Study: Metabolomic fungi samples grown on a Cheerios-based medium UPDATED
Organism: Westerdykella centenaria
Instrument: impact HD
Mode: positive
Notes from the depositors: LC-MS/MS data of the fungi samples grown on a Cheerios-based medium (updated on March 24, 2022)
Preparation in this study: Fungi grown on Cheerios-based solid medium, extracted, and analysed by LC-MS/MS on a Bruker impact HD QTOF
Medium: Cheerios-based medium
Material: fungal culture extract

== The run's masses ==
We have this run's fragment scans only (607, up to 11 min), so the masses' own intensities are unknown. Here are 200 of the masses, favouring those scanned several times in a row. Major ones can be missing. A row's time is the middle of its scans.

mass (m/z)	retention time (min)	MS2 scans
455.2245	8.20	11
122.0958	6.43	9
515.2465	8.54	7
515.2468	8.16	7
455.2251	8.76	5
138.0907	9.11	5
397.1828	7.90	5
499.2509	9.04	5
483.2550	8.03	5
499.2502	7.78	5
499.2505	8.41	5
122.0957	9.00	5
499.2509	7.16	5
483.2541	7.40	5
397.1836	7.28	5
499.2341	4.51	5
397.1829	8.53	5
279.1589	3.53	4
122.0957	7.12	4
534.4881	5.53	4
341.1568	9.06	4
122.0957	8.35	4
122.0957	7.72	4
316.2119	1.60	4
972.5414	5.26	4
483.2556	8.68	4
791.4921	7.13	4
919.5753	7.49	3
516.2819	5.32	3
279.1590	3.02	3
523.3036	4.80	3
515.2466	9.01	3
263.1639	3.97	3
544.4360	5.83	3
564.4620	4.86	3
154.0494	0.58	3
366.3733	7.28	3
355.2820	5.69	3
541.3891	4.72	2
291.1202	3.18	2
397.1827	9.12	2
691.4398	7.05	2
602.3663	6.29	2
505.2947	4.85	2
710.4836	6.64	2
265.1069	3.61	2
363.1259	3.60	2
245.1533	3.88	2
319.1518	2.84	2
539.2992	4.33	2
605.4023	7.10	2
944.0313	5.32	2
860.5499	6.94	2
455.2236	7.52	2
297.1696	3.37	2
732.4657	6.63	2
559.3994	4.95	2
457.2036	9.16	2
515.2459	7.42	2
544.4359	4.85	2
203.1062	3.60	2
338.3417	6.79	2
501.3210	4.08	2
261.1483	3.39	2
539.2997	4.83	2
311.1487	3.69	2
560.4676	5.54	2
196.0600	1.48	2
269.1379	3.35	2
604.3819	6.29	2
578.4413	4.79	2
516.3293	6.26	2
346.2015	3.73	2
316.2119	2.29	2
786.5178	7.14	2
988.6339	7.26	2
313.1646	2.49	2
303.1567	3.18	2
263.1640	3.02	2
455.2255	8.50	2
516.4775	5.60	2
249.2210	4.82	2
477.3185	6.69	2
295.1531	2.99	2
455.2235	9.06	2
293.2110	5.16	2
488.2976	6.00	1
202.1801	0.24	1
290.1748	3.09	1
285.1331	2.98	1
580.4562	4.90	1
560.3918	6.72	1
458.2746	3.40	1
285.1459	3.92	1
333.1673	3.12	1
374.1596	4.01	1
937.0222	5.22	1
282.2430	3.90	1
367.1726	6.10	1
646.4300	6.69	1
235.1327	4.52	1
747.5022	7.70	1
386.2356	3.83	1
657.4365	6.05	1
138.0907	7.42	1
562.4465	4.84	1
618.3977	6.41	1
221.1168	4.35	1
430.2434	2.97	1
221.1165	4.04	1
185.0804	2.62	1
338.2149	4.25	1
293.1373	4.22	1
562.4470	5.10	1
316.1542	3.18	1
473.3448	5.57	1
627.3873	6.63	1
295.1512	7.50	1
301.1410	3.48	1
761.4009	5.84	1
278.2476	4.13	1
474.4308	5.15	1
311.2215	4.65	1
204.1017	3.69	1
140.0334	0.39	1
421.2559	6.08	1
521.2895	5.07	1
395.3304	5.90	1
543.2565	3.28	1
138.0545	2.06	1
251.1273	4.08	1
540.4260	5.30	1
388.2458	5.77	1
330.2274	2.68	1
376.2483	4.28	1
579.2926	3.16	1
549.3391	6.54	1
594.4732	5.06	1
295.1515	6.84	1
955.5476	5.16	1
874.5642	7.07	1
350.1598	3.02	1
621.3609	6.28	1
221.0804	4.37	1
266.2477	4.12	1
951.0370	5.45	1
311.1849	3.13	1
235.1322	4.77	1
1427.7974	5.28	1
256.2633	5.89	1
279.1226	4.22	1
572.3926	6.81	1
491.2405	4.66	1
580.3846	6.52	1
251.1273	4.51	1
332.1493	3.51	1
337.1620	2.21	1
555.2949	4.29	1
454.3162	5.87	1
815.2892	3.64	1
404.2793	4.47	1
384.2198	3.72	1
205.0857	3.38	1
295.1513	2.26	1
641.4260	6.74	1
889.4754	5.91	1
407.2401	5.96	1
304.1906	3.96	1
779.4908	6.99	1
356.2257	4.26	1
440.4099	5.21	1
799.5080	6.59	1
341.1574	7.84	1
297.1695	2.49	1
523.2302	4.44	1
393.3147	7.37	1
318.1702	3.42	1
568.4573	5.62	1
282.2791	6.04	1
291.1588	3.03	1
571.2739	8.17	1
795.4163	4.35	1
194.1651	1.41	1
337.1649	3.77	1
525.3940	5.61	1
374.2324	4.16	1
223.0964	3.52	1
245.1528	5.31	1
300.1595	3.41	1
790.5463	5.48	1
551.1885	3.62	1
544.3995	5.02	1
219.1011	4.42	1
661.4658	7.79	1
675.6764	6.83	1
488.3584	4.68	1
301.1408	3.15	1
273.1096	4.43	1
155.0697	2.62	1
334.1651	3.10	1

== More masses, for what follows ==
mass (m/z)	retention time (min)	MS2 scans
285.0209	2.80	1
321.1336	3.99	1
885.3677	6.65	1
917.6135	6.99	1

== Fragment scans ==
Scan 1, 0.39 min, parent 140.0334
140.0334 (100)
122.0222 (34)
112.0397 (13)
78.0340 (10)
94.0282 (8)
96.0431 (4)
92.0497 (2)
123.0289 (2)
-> 6-hydroxynicotinate, C6H5NO3, [M+H]+, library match (level 2). SMILES O=C(O)c1ccc(O)nc1. Compound class: Pyridines and derivatives.
Peak formulas, by exact mass:
78.0340 C5H4N+ (CH2O3 lost)
94.0282 C5H4NO+ (CH2O2 lost)
96.0431 C5H6NO+ (CO2 lost)
112.0397 C5H6NO2+ (CO lost)
122.0222 C6H4NO2+ (H2O lost)
140.0334 C6H6NO3+ (precursor)

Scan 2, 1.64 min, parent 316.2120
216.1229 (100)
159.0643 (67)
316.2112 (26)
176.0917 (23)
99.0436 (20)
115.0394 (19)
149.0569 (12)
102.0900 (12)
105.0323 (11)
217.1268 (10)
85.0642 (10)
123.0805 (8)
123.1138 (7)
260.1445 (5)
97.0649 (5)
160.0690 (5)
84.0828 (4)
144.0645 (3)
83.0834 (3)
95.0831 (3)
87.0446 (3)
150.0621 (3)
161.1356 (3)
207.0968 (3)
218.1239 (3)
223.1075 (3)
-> Likely formula C16H29NO5 ([M+H]+, ion C16H30NO5+). Confidence 0.97.
Possible structures for C16H29NO5 [M+H]+ (probability):
COC(=O)CCC(=O)OCCN1C(C)(C)CC(O)CC1(C)C 63%
C=C(CC(=O)OC)OOCCN1C(C)(C)CC(O)CC1(C)C 6%
COC(=O)CCC(=O)OCCN1C(C)(C)CCC(O)C1(C)C 3%
none of these 28%
Peak formulas, by exact mass:
85.0642 C5H9O+
97.0649 C6H9O+
99.0436 C5H7O2+
102.0900 C5H12NO+
105.0323 C7H5O+
115.0394 C5H7O3+
159.0643 C7H11O4+
176.0917 C7H14NO4+
216.1229 C10H18NO4+
316.2112 C16H30NO5+ (precursor)

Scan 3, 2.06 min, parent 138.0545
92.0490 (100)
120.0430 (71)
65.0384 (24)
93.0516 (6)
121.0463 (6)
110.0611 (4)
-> C7H7NO2, seen as [M+H]+. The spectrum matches 2-Aminobenzoic acid, Nc1ccccc1C(=O)O (MSI level 2). The spectrum does not separate it from 2-Pyridylacetic acid (O=C(O)Cc1ccccn1).
Peak formulas, by exact mass:
65.0384 C5H5+ (C2H3NO2 lost)
92.0490 C6H6N+ (CH2O2 lost)
120.0430 C7H6NO+ (H2O lost)

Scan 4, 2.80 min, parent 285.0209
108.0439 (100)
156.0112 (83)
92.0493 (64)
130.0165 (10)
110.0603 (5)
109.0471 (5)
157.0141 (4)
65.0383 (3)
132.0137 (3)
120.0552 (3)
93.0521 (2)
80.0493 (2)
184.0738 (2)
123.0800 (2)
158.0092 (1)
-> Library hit: Sulfachloropyridazine; C10H9ClN4O2S; [M+H]+; Nc1ccc(S(=O)(=O)Nc2ccc(Cl)nn2)cc1. A positional isomer or stereoisomer could give the same spectrum.
Peak formulas, by exact mass:
65.0383 C5H5+
80.0493 C5H6N+
92.0493 C6H6N+ (piece *c1ccc(N)cc1)
108.0439 C6H6NO+
110.0603 C6H8NO+
120.0552 C6H6N3+
130.0165 C4H5ClN3+ (piece *Nc1ccc(Cl)nn1)
156.0112 C6H6NO2S+ (piece *S(=O)(=O)c1ccc(N)cc1)

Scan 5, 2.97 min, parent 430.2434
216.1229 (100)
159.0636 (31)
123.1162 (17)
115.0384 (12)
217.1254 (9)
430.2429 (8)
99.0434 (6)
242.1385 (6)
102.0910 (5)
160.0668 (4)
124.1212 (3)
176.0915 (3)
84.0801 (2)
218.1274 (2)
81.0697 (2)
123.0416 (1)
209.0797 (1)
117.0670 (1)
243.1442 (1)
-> [M+H]+ of C21H35NO8, probably COC(=O)CCC(=O)OCCN1C(C)(C)CC(OC(=O)CCC(=O)OC)CC1(C)C. Confidence 0.78. Class: Carboxylic acids and derivatives.
Possible structures for C21H35NO8 [M+H]+ (probability):
COC(=O)CCC(=O)OCCN1C(C)(C)CC(OC(=O)CCC(=O)OC)CC1(C)C 78%
none of these 22%
Peak formulas, by exact mass:
99.0434 C5H7O2+
102.0910 C5H12NO+
115.0384 C5H7O3+ (piece *C(=O)CCC(=O)OC)
123.1162 C9H15+
216.1229 C10H18NO4+
242.1385 C12H20NO4+
430.2429 C21H36NO8+ (precursor)

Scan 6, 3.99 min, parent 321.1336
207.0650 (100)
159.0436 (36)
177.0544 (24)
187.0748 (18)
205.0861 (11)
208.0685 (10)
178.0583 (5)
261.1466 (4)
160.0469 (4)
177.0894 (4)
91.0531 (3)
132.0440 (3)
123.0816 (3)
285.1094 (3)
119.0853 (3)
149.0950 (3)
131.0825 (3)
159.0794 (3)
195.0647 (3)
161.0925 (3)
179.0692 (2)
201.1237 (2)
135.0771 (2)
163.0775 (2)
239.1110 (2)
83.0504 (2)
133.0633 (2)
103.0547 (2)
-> [M+H]+ of C17H20O6. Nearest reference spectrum mycophenolic acid, COc1c(C)c2c(c(O)c1CC=C(C)CCC(=O)O)C(=O)OC2; the fit is partial, so an isomer is as likely. Belongs to Organoheterocyclic compounds > Isocoumarans.
Peak formulas, by exact mass:
159.0436 C10H7O2+
177.0544 C10H9O3+
179.0692 C10H11O3+
195.0647 C10H11O4+
207.0650 C11H11O4+
285.1094 C17H17O4+ (2 H2O lost)

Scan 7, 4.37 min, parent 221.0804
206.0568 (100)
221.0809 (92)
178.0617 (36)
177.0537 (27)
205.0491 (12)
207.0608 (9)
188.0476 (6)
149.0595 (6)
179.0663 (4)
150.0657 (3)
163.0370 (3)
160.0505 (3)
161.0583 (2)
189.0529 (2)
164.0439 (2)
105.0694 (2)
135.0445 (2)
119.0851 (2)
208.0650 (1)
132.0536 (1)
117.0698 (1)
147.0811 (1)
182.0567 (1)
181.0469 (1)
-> Level 3: C12H12O4 | [M+H]+ | Eugenitin or isomer | COc1cc2oc(C)cc(=O)c2c(O)c1C. (Benzopyrans).
Peak formulas, by exact mass:
149.0595 C9H9O2+ (C3H4O2 lost)
161.0583 C10H9O2+ (C2H4O2 lost)
177.0537 C10H9O3+ (C2H4O lost)
178.0617 C10H10O3+•
205.0491 C11H9O4+ (CH4 lost)
206.0568 C11H10O4+•
221.0809 C12H13O4+ (precursor)

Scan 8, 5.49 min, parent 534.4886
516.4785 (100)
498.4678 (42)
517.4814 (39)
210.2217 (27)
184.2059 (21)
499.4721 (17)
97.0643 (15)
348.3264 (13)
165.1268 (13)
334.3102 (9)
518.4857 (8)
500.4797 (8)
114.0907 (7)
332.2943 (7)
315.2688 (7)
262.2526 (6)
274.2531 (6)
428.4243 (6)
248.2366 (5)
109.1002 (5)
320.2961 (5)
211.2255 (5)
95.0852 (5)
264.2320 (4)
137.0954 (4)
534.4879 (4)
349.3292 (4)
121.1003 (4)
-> Likely formula C34H63NO3 ([M+H]+, ion C34H64NO3+). Confidence 0.93.
Peak formulas, by exact mass:
95.0852 C7H11+
97.0643 C6H9O+
109.1002 C8H13+
114.0907 C6H12NO+
137.0954 C9H13O+
165.1268 C11H17O+
184.2059 C12H26N+
210.2217 C14H28N+
248.2366 C17H30N+
262.2526 C18H32N+
264.2320 C17H30NO+
274.2531 C19H32N+
320.2961 C21H38NO+
332.2943 C22H38NO+
334.3102 C22H40NO+
348.3264 C23H42NO+
428.4243 C30H54N+
498.4678 C34H60NO+ (2 H2O lost)
516.4785 C34H62NO2+ (H2O lost)
534.4879 C34H64NO3+ (precursor)

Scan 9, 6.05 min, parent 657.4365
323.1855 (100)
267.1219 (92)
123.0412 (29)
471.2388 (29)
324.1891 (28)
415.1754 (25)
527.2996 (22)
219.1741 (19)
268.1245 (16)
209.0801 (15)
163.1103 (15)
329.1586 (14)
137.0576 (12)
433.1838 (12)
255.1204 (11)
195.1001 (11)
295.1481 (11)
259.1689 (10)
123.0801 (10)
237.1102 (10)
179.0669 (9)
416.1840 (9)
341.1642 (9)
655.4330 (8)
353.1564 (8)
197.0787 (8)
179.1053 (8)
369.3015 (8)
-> [M+H]+ of C39H60O8; a weak lead is CC(C)(C)c1cc(CCC(=O)OCC(CO)(CO)COC(=O)CCc2cc(C(C)(C)C)c(O)c(C(C)(C)C)c2)cc(C(C)(C)C)c1O or something close to it. Confidence 0.50.
Possible structures for C39H60O8 [M+H]+ (probability):
CC(C)(C)c1cc(CCC(=O)OCC(CO)(CO)COC(=O)CCc2cc(C(C)(C)C)c(O)c(C(C)(C)C)c2)cc(C(C)(C)C)c1O 39%
CC(C)(C)c1cc(CCC(=O)OCC(C)(COC(=O)CCc2cc(C(C)(C)C)c(O)c(C(C)(C)C)c2)C(O)O)cc(C(C)(C)C)c1O 6%
none of these 55%
Peak formulas, by exact mass:
163.1103 C11H15O+
179.1053 C11H15O2+
195.1001 C11H15O3+
209.0801 C11H13O4+
219.1741 C15H23O+
237.1102 C13H17O4+
255.1204 C13H19O5+
259.1689 C17H23O2+
267.1219 C14H19O5+
295.1481 C23H19+
323.1855 C18H27O5+
329.1586 C16H25O7+
353.1564 C18H25O7+
369.3015 C22H41O4+
415.1754 C23H27O7+
433.1838 C23H29O8+
471.2388 C27H35O7+
527.2996 C31H43O7+

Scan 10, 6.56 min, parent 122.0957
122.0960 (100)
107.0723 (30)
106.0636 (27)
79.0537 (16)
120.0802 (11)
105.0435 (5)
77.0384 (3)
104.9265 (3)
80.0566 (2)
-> Likely formula C8H11N ([M+H]+, ion C8H12N+). Confidence 0.99. Class: Pyridines and derivatives.
Possible structures for C8H11N [M+H]+ (probability):
2,4,6-Trimethylpyridine, Cc1cc(C)nc(C)c1 38%
2,3,6-trimethylpyridine, Cc1ccc(C)c(C)n1 4%
none of these 58%
Peak formulas, by exact mass:
77.0384 C6H5+ (C2H7N lost)
79.0537 C6H7+ (C2H5N lost)
107.0723 C7H9N+•
122.0960 C8H12N+ (precursor)

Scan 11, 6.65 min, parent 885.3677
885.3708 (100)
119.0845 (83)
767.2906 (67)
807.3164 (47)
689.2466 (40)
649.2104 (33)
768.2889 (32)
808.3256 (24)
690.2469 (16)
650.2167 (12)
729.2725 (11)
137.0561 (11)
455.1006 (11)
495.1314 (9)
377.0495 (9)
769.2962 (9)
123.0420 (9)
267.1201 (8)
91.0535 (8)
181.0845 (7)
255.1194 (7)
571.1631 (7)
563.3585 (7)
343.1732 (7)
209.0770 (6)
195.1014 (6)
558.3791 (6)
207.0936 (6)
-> Tentatively CC(C)(c1ccccc1)c1ccc(OP2(=O)OCC3(CO2)COP(=O)(Oc2ccc(C(C)(C)c4ccccc4)cc2C(C)(C)c2ccccc2)OC3)c(C(C)(C)c2ccccc2)c1 (C53H58O8P2, [M+H]+). Confidence 0.52.
Possible structures for C53H58O8P2 [M+H]+ (probability):
CC(C)(c1ccccc1)c1ccc(OP2(=O)OCC3(CO2)COP(=O)(Oc2ccc(C(C)(C)c4ccccc4)cc2C(C)(C)c2ccccc2)OC3)c(C(C)(C)c2ccccc2)c1 52%
none of these 48%
Peak formulas, by exact mass:
91.0535 C7H7+
119.0845 C9H11+
181.0845 C10H13O3+
195.1014 C11H15O3+
267.1201 C14H19O5+
729.2725 C41H47O8P2+
807.3164 C47H53O8P2+ (C6H6 lost)
808.3256 C47H54O8P2+•
885.3708 C53H59O8P2+ (precursor)

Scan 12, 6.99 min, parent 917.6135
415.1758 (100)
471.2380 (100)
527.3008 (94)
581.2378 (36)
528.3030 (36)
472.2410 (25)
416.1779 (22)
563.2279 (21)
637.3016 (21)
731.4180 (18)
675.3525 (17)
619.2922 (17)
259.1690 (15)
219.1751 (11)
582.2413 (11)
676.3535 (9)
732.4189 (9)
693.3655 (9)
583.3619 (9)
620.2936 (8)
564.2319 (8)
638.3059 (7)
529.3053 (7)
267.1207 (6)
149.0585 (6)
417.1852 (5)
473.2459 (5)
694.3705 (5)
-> Tentatively CC(C)(C)c1cc(CCC(=O)OCC(CO)(COC(=O)CCc2cc(C(C)(C)C)c(O)c(C(C)(C)C)c2)COC(=O)CCc2cc(C(C)(C)C)c(O)c(C(C)(C)C)c2)cc(C(C)(C)C)c1O (C56H84O10, [M+H]+). A better scan would help confirm this. Confidence 0.68.
Possible structures for C56H84O10 [M+H]+ (probability):
CC(C)(C)c1cc(CCC(=O)OCC(CO)(COC(=O)CCc2cc(C(C)(C)C)c(O)c(C(C)(C)C)c2)COC(=O)CCc2cc(C(C)(C)C)c(O)c(C(C)(C)C)c2)cc(C(C)(C)C)c1O 68%
none of these 32%
Peak formulas, by exact mass:
149.0585 C9H9O2+
219.1751 C15H23O+
259.1690 C17H23O2+
267.1207 C14H19O5+
415.1758 C23H27O7+
417.1852 C30H25O2+
471.2380 C27H35O7+
527.3008 C31H43O7+
563.2279 C32H35O9+
581.2378 C32H37O10+
583.3619 C35H51O7+
619.2922 C36H43O9+
637.3016 C36H45O10+
675.3525 C40H51O9+
693.3655 C40H53O10+
731.4180 C44H59O9+

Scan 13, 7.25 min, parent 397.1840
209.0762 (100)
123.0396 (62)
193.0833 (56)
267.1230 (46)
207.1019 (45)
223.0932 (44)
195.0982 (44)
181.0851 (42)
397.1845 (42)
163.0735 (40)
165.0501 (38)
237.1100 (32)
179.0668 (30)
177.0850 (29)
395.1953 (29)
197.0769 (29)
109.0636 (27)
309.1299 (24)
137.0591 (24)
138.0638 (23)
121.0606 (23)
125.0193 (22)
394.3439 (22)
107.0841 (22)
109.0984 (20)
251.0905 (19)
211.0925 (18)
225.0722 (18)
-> Likely formula C18H30O8 ([M+Na]+, ion C18H30NaO8+). A better scan would help confirm this. Confidence 0.84.
Peak formulas, by exact mass:
107.0841 C8H11+
109.0636 C7H9O+
163.0735 C8H12NaO2+
179.0668 C8H12NaO3+
181.0851 C10H13O3+
193.0833 C9H14NaO3+
195.0982 C9H16NaO3+
197.0769 C8H14NaO4+
207.1019 C12H15O3+
211.0925 C9H16NaO4+
223.0932 C10H16NaO4+
225.0722 C9H14NaO5+
267.1230 C14H19O5+
309.1299 C14H22NaO6+ (C4H8O2 lost)
397.1845 C18H30NaO8+ (precursor)

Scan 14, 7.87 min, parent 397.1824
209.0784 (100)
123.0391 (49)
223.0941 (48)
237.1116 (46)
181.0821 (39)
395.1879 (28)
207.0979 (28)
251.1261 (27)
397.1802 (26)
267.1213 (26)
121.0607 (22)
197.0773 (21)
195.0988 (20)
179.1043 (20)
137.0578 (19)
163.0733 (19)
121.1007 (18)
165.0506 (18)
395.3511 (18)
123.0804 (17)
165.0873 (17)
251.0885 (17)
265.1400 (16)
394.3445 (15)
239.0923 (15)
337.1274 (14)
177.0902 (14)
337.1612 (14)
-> Likely formula C18H30O8 ([M+Na]+, ion C18H30NaO8+). Confidence 0.86.
Peak formulas, by exact mass:
121.1007 C9H13+
163.0733 C8H12NaO2+
165.0873 C8H14NaO2+
177.0902 C11H13O2+
179.1043 C9H16NaO2+
181.0821 C8H14NaO3+
195.0988 C9H16NaO3+
197.0773 C8H14NaO4+
207.0979 C10H16NaO3+
209.0784 C9H14NaO4+
223.0941 C10H16NaO4+
237.1116 C13H17O4+
239.0923 C12H15O5+
251.0885 C11H16NaO5+
265.1400 C13H22NaO4+
337.1274 C15H22NaO7+ (C3H8O lost)
337.1612 C16H26NaO6+ (C2H4O2 lost)
397.1802 C18H30NaO8+ (precursor)

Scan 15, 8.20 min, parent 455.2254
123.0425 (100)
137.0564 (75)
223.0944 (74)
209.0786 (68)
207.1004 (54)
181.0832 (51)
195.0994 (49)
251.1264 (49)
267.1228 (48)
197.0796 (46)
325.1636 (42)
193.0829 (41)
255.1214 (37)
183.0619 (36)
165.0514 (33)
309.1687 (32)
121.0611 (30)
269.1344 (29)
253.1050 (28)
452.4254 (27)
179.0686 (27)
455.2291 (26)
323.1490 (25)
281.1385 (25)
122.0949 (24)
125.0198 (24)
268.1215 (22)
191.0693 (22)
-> Likely formula C21H36O9 ([M+Na]+, ion C21H36NaO9+). Confidence 0.80.
Peak formulas, by exact mass:
121.0611 C6H10NaO+
125.0198 C4H6NaO3+
165.0514 C7H10NaO3+
181.0832 C8H14NaO3+
183.0619 C7H12NaO4+
191.0693 C11H11O3+
193.0829 C9H14NaO3+
195.0994 C9H16NaO3+
197.0796 C10H13O4+
207.1004 C12H15O3+
209.0786 C9H14NaO4+
267.1228 C14H19O5+
269.1344 C12H22NaO5+
281.1385 C15H21O5+
455.2291 C21H36NaO9+ (precursor)

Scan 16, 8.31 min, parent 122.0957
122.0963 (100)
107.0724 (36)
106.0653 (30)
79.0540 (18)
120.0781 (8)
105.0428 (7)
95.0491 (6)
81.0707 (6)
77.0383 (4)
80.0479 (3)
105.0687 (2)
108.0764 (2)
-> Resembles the [M+H]+ spectrum of 3,5-Dimethylpyridine (Cc1cncc(C)c1, m/z 108.0808); the precursor differs by +CH2. (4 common, 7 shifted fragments) Likely C8H11N, observed as [M+H]+. Most simply one more CH2 (methylated form or homolog), position undetermined. The scaffold is a hypothesis.
Peak formulas, by exact mass:
77.0383 C6H5+ (C2H7N lost)
79.0540 C6H7+ (C2H5N lost)
81.0707 C6H9+ (C2H3N lost)
105.0687 C8H9+ (NH3 lost)
106.0653 C7H8N+ (CH4 lost)
107.0724 C7H9N+•
122.0963 C8H12N+ (precursor)

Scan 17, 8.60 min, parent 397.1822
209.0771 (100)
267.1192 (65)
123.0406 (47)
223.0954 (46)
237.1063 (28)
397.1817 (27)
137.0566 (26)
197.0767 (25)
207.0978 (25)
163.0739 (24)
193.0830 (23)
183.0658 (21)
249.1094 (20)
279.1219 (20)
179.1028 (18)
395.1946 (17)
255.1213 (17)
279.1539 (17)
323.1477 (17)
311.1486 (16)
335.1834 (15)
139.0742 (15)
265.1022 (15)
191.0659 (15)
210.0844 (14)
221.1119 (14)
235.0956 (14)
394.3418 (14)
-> Likely formula C18H30O8 ([M+Na]+, ion C18H30NaO8+). A better scan would help confirm this. Confidence 0.83.
Peak formulas, by exact mass:
139.0742 C8H11O2+
163.0739 C10H11O2+
179.1028 C9H16NaO2+
183.0658 C9H11O4+
193.0830 C9H14NaO3+
197.0767 C8H14NaO4+
207.0978 C10H16NaO3+
209.0771 C9H14NaO4+
223.0954 C12H15O4+
249.1094 C12H18NaO4+
265.1022 C12H18NaO5+
267.1192 C12H20NaO5+
279.1539 C14H24NaO4+
311.1486 C16H23O6+
335.1834 C17H28NaO5+ (CH2O3 lost)
397.1817 C18H30NaO8+ (precursor)

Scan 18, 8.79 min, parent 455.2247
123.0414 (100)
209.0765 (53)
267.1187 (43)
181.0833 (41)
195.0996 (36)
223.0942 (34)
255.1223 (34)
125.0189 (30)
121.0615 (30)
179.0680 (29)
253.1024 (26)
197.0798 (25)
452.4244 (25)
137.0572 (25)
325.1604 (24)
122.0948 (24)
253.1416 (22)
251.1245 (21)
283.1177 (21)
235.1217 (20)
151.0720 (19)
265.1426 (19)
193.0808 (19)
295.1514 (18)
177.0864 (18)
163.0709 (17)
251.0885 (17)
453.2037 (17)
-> Likely formula C21H36O9 ([M+Na]+, ion C21H36NaO9+). A better scan would help confirm this. Confidence 0.85.
Peak formulas, by exact mass:
121.0615 C6H10NaO+
151.0720 C7H12NaO2+
179.0680 C8H12NaO3+
181.0833 C8H14NaO3+
197.0798 C10H13O4+
209.0765 C9H14NaO4+
223.0942 C10H16NaO4+
251.0885 C11H16NaO5+
251.1245 C12H20NaO4+
253.1024 C11H18NaO5+
255.1223 C13H19O5+
265.1426 C15H21O4+
267.1187 C12H20NaO5+
283.1177 C14H19O6+
325.1604 C15H26NaO6+

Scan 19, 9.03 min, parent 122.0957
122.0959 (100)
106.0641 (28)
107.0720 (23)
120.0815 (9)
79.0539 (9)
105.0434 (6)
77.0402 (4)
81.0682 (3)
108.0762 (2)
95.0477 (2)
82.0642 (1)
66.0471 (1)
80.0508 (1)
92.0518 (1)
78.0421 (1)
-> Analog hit: 3,5-Dimethylpyridine | Cc1cncc(C)c1 | [M+H]+ | delta +14.0157 | +CH2. 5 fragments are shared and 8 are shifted. Likely C8H11N, observed as [M+H]+. Suggests one more CH2 (methylated form or homolog). The link is tentative.
Peak formulas, by exact mass:
79.0539 C6H7+ (C2H5N lost)
82.0642 C5H8N+ (C3H4 lost)
106.0641 C7H8N+ (CH4 lost)
107.0720 C7H9N+•
122.0959 C8H12N+ (precursor)

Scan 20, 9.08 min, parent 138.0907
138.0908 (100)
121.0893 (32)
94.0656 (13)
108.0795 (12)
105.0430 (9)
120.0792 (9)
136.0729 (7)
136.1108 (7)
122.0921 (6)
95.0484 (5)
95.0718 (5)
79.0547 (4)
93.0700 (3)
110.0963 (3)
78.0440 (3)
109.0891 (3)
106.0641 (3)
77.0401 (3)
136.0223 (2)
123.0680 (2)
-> Likely formula C8H11NO ([M+H]+, ion C8H12NO+). Confidence 0.90.
Peak formulas, by exact mass:
79.0547 C6H7+ (C2H5NO lost)
93.0700 C7H9+ (CH3NO lost)
94.0656 C6H8N+ (C2H4O lost)
95.0484 C6H7O+ (C2H5N lost)
106.0641 C7H8N+ (CH4O lost)
108.0795 C7H10N+ (CH2O lost)
110.0963 C7H12N+ (CO lost)
121.0893 C8H11N+•
138.0908 C8H12NO+ (precursor)

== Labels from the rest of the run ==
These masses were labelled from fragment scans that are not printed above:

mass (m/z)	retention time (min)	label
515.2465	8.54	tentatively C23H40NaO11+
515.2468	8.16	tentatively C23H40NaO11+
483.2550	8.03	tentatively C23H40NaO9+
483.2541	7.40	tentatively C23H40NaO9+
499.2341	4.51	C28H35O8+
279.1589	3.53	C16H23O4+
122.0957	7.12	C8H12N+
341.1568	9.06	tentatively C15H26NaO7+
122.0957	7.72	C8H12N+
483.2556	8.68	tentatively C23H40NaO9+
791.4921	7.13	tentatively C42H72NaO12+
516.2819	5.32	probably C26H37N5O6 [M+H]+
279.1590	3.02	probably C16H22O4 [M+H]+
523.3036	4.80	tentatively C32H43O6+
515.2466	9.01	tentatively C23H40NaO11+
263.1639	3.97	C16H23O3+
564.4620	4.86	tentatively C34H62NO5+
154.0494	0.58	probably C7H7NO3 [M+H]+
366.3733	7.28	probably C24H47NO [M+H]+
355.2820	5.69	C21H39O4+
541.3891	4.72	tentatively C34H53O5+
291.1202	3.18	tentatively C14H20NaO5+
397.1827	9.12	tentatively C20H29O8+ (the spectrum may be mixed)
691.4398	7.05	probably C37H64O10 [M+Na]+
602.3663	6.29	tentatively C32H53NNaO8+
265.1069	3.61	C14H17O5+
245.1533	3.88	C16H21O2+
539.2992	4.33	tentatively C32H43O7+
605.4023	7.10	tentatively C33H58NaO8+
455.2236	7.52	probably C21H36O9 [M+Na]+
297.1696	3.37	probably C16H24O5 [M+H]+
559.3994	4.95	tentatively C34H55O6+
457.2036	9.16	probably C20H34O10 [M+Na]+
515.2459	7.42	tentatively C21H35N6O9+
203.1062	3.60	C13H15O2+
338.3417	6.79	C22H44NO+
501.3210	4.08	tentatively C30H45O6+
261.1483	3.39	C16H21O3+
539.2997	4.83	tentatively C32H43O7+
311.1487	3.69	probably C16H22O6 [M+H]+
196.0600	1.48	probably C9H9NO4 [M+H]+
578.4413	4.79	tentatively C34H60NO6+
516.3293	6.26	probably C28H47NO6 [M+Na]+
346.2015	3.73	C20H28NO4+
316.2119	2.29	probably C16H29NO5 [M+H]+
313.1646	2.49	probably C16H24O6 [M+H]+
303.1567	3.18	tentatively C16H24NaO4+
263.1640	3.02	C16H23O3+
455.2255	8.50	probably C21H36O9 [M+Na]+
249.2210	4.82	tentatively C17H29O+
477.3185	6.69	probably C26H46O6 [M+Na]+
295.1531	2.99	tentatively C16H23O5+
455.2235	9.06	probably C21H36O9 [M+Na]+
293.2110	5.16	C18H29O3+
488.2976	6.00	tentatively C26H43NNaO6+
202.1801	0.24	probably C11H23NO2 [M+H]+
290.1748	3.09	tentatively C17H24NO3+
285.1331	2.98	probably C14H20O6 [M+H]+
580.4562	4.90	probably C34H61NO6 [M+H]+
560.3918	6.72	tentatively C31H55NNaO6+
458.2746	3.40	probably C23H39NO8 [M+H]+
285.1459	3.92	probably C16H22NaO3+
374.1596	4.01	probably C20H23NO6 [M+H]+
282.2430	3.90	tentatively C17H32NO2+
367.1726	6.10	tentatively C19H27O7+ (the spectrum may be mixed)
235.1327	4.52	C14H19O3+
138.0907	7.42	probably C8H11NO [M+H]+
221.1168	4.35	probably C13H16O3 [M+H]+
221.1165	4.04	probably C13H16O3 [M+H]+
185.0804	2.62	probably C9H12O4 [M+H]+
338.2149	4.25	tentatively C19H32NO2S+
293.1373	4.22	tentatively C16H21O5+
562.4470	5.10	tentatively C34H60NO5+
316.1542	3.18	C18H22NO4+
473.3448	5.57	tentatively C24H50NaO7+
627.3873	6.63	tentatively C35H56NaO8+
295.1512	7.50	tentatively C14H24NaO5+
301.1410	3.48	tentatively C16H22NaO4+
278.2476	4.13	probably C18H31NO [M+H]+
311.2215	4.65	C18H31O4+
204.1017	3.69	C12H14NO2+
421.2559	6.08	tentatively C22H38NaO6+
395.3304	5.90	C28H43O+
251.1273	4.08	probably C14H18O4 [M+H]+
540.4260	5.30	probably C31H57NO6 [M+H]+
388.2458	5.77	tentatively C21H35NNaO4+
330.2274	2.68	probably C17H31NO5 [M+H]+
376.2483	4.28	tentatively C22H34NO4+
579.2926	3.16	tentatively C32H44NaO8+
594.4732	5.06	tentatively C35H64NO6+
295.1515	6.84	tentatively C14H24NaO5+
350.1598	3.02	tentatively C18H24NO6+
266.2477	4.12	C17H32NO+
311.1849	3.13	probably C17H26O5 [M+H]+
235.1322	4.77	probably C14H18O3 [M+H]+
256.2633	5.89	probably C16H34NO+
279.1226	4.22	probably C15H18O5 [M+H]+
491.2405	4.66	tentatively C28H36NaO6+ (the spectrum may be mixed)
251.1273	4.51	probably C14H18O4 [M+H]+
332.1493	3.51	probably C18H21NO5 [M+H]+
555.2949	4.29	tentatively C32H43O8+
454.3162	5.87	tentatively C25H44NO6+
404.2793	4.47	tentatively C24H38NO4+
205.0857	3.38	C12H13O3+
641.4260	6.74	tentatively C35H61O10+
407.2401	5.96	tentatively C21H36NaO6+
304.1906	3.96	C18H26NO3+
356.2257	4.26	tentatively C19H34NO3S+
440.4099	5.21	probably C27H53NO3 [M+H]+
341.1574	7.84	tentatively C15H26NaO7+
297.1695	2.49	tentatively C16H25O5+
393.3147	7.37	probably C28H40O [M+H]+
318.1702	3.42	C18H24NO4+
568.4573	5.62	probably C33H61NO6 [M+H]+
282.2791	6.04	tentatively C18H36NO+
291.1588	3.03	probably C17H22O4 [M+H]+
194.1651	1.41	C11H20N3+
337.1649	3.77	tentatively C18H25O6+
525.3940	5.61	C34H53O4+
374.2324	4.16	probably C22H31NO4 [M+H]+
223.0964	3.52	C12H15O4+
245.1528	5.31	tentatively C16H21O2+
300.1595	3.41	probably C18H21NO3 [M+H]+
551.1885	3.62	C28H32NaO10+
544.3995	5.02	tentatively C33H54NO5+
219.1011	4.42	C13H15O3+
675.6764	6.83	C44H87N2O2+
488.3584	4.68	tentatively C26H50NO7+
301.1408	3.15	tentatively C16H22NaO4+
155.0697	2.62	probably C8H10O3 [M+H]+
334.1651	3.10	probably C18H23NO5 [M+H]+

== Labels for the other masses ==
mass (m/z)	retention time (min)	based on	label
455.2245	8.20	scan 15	probably C21H36O9 [M+Na]+
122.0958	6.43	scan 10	probably C8H11N [M+H]+
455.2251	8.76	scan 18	probably C21H36O9 [M+Na]+
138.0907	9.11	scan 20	probably C8H11NO [M+H]+
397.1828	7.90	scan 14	probably C18H30O8 [M+Na]+
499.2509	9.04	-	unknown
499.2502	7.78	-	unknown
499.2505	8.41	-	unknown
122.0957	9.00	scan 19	probably C8H11N [M+H]+
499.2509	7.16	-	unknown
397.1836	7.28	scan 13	probably C18H30O8 [M+Na]+
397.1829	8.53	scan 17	probably C18H30O8 [M+Na]+
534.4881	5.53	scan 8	probably C34H63NO3 [M+H]+
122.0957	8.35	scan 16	probably C8H11N [M+H]+
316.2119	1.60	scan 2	probably C16H29NO5 [M+H]+
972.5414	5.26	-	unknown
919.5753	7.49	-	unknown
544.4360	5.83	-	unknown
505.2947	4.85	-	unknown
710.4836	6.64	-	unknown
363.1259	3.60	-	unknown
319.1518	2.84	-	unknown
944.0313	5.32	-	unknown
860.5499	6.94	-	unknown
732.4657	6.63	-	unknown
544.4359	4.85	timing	probably [M+H-2H2O]+ of the molecule that gives 580.4562 (C34H61NO6)
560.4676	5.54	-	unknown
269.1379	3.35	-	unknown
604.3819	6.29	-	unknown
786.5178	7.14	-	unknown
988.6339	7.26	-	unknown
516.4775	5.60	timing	probably [M+H-H2O]+ of the molecule that gives 534.4881 (C34H63NO3)
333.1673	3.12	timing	probably [M+Na]+ of the molecule that gives 311.1849 (C17H26O5)
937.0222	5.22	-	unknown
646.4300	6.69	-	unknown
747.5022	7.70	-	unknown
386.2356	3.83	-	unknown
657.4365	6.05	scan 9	tentatively CC(C)(C)c1cc(CCC(=O)OCC(CO)(CO)COC(=O)CCc2cc(C(C)(C)C)c(O)c(C(C)(C)C)c2)cc(C(C)(C)C)c1O or an isomer, C39H60O8 [M+H]+, usually a lab contaminant
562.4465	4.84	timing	probably [M+H-H2O]+ of the molecule that gives 580.4562 (C34H61NO6)
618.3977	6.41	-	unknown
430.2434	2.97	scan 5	likely COC(=O)CCC(=O)OCCN1C(C)(C)CC(OC(=O)CCC(=O)OC)CC1(C)C, C21H35NO8 [M+H]+, usually a lab contaminant
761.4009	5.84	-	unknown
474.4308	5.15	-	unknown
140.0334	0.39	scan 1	putatively 6-hydroxynicotinate, C6H5NO3 [M+H]+
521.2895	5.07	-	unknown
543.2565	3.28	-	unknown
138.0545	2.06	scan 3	putatively 2-Aminobenzoic acid or an isomer, C7H7NO2 [M+H]+
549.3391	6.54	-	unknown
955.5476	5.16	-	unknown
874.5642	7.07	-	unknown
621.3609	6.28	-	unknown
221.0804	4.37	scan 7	tentatively Eugenitin or an isomer, C12H12O4 [M+H]+
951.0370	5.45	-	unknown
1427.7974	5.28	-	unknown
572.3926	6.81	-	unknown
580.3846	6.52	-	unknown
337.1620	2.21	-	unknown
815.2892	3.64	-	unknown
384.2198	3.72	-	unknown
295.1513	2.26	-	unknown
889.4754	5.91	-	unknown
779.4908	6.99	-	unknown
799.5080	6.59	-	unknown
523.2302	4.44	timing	probably [2M+Na]+ of the molecule that gives 251.1273 (C14H18O4)
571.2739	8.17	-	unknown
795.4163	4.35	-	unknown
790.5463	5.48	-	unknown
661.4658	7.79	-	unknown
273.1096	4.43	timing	probably [M+Na]+ of the molecule that gives 251.1273 (C14H18O4)
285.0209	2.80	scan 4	putatively Sulfachloropyridazine, C10H9ClN4O2S [M+H]+, often an added standard
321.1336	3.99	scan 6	tentatively mycophenolic acid or an isomer, C17H20O6 [M+H]+
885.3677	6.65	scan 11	tentatively CC(C)(c1ccccc1)c1ccc(OP2(=O)OCC3(CO2)COP(=O)(Oc2ccc(C(C)(C)c4ccccc4)cc2C(C)(C)c2ccccc2)OC3)c(C(C)(C)c2ccccc2)c1, C53H58O8P2 [M+H]+, usually a lab contaminant
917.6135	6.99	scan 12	tentatively CC(C)(C)c1cc(CCC(=O)OCC(CO)(COC(=O)CCc2cc(C(C)(C)C)c(O)c(C(C)(C)C)c2)COC(=O)CCc2cc(C(C)(C)C)c(O)c(C(C)(C)C)c2)cc(C(C)(C)C)c1O, C56H84O10 [M+H]+, usually a lab contaminant

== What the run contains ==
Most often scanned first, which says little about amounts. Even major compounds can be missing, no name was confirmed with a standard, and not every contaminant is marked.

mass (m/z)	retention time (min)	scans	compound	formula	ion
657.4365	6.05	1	tentatively CC(C)(C)c1cc(CCC(=O)OCC(CO)(CO)COC(=O)CCc2cc(C(C)(C)C)c(O)c(C(C)(C)C)c2)cc(C(C)(C)C)c1O or an isomer, usually a lab contaminant	C39H60O8	[M+H]+
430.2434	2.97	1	likely COC(=O)CCC(=O)OCCN1C(C)(C)CC(OC(=O)CCC(=O)OC)CC1(C)C, usually a lab contaminant	C21H35NO8	[M+H]+
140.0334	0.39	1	putatively 6-hydroxynicotinate	C6H5NO3	[M+H]+
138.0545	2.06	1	putatively 2-Aminobenzoic acid or an isomer	C7H7NO2	[M+H]+
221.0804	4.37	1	tentatively Eugenitin or an isomer	C12H12O4	[M+H]+
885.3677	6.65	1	tentatively CC(C)(c1ccccc1)c1ccc(OP2(=O)OCC3(CO2)COP(=O)(Oc2ccc(C(C)(C)c4ccccc4)cc2C(C)(C)c2ccccc2)OC3)c(C(C)(C)c2ccccc2)c1, usually a lab contaminant	C53H58O8P2	[M+H]+
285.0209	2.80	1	putatively Sulfachloropyridazine, often an added standard	C10H9ClN4O2S	[M+H]+
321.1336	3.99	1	tentatively mycophenolic acid or an isomer	C17H20O6	[M+H]+
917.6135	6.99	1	tentatively CC(C)(C)c1cc(CCC(=O)OCC(CO)(COC(=O)CCc2cc(C(C)(C)C)c(O)c(C(C)(C)C)c2)COC(=O)CCc2cc(C(C)(C)C)c(O)c(C(C)(C)C)c2)cc(C(C)(C)C)c1O, usually a lab contaminant	C56H84O10	[M+H]+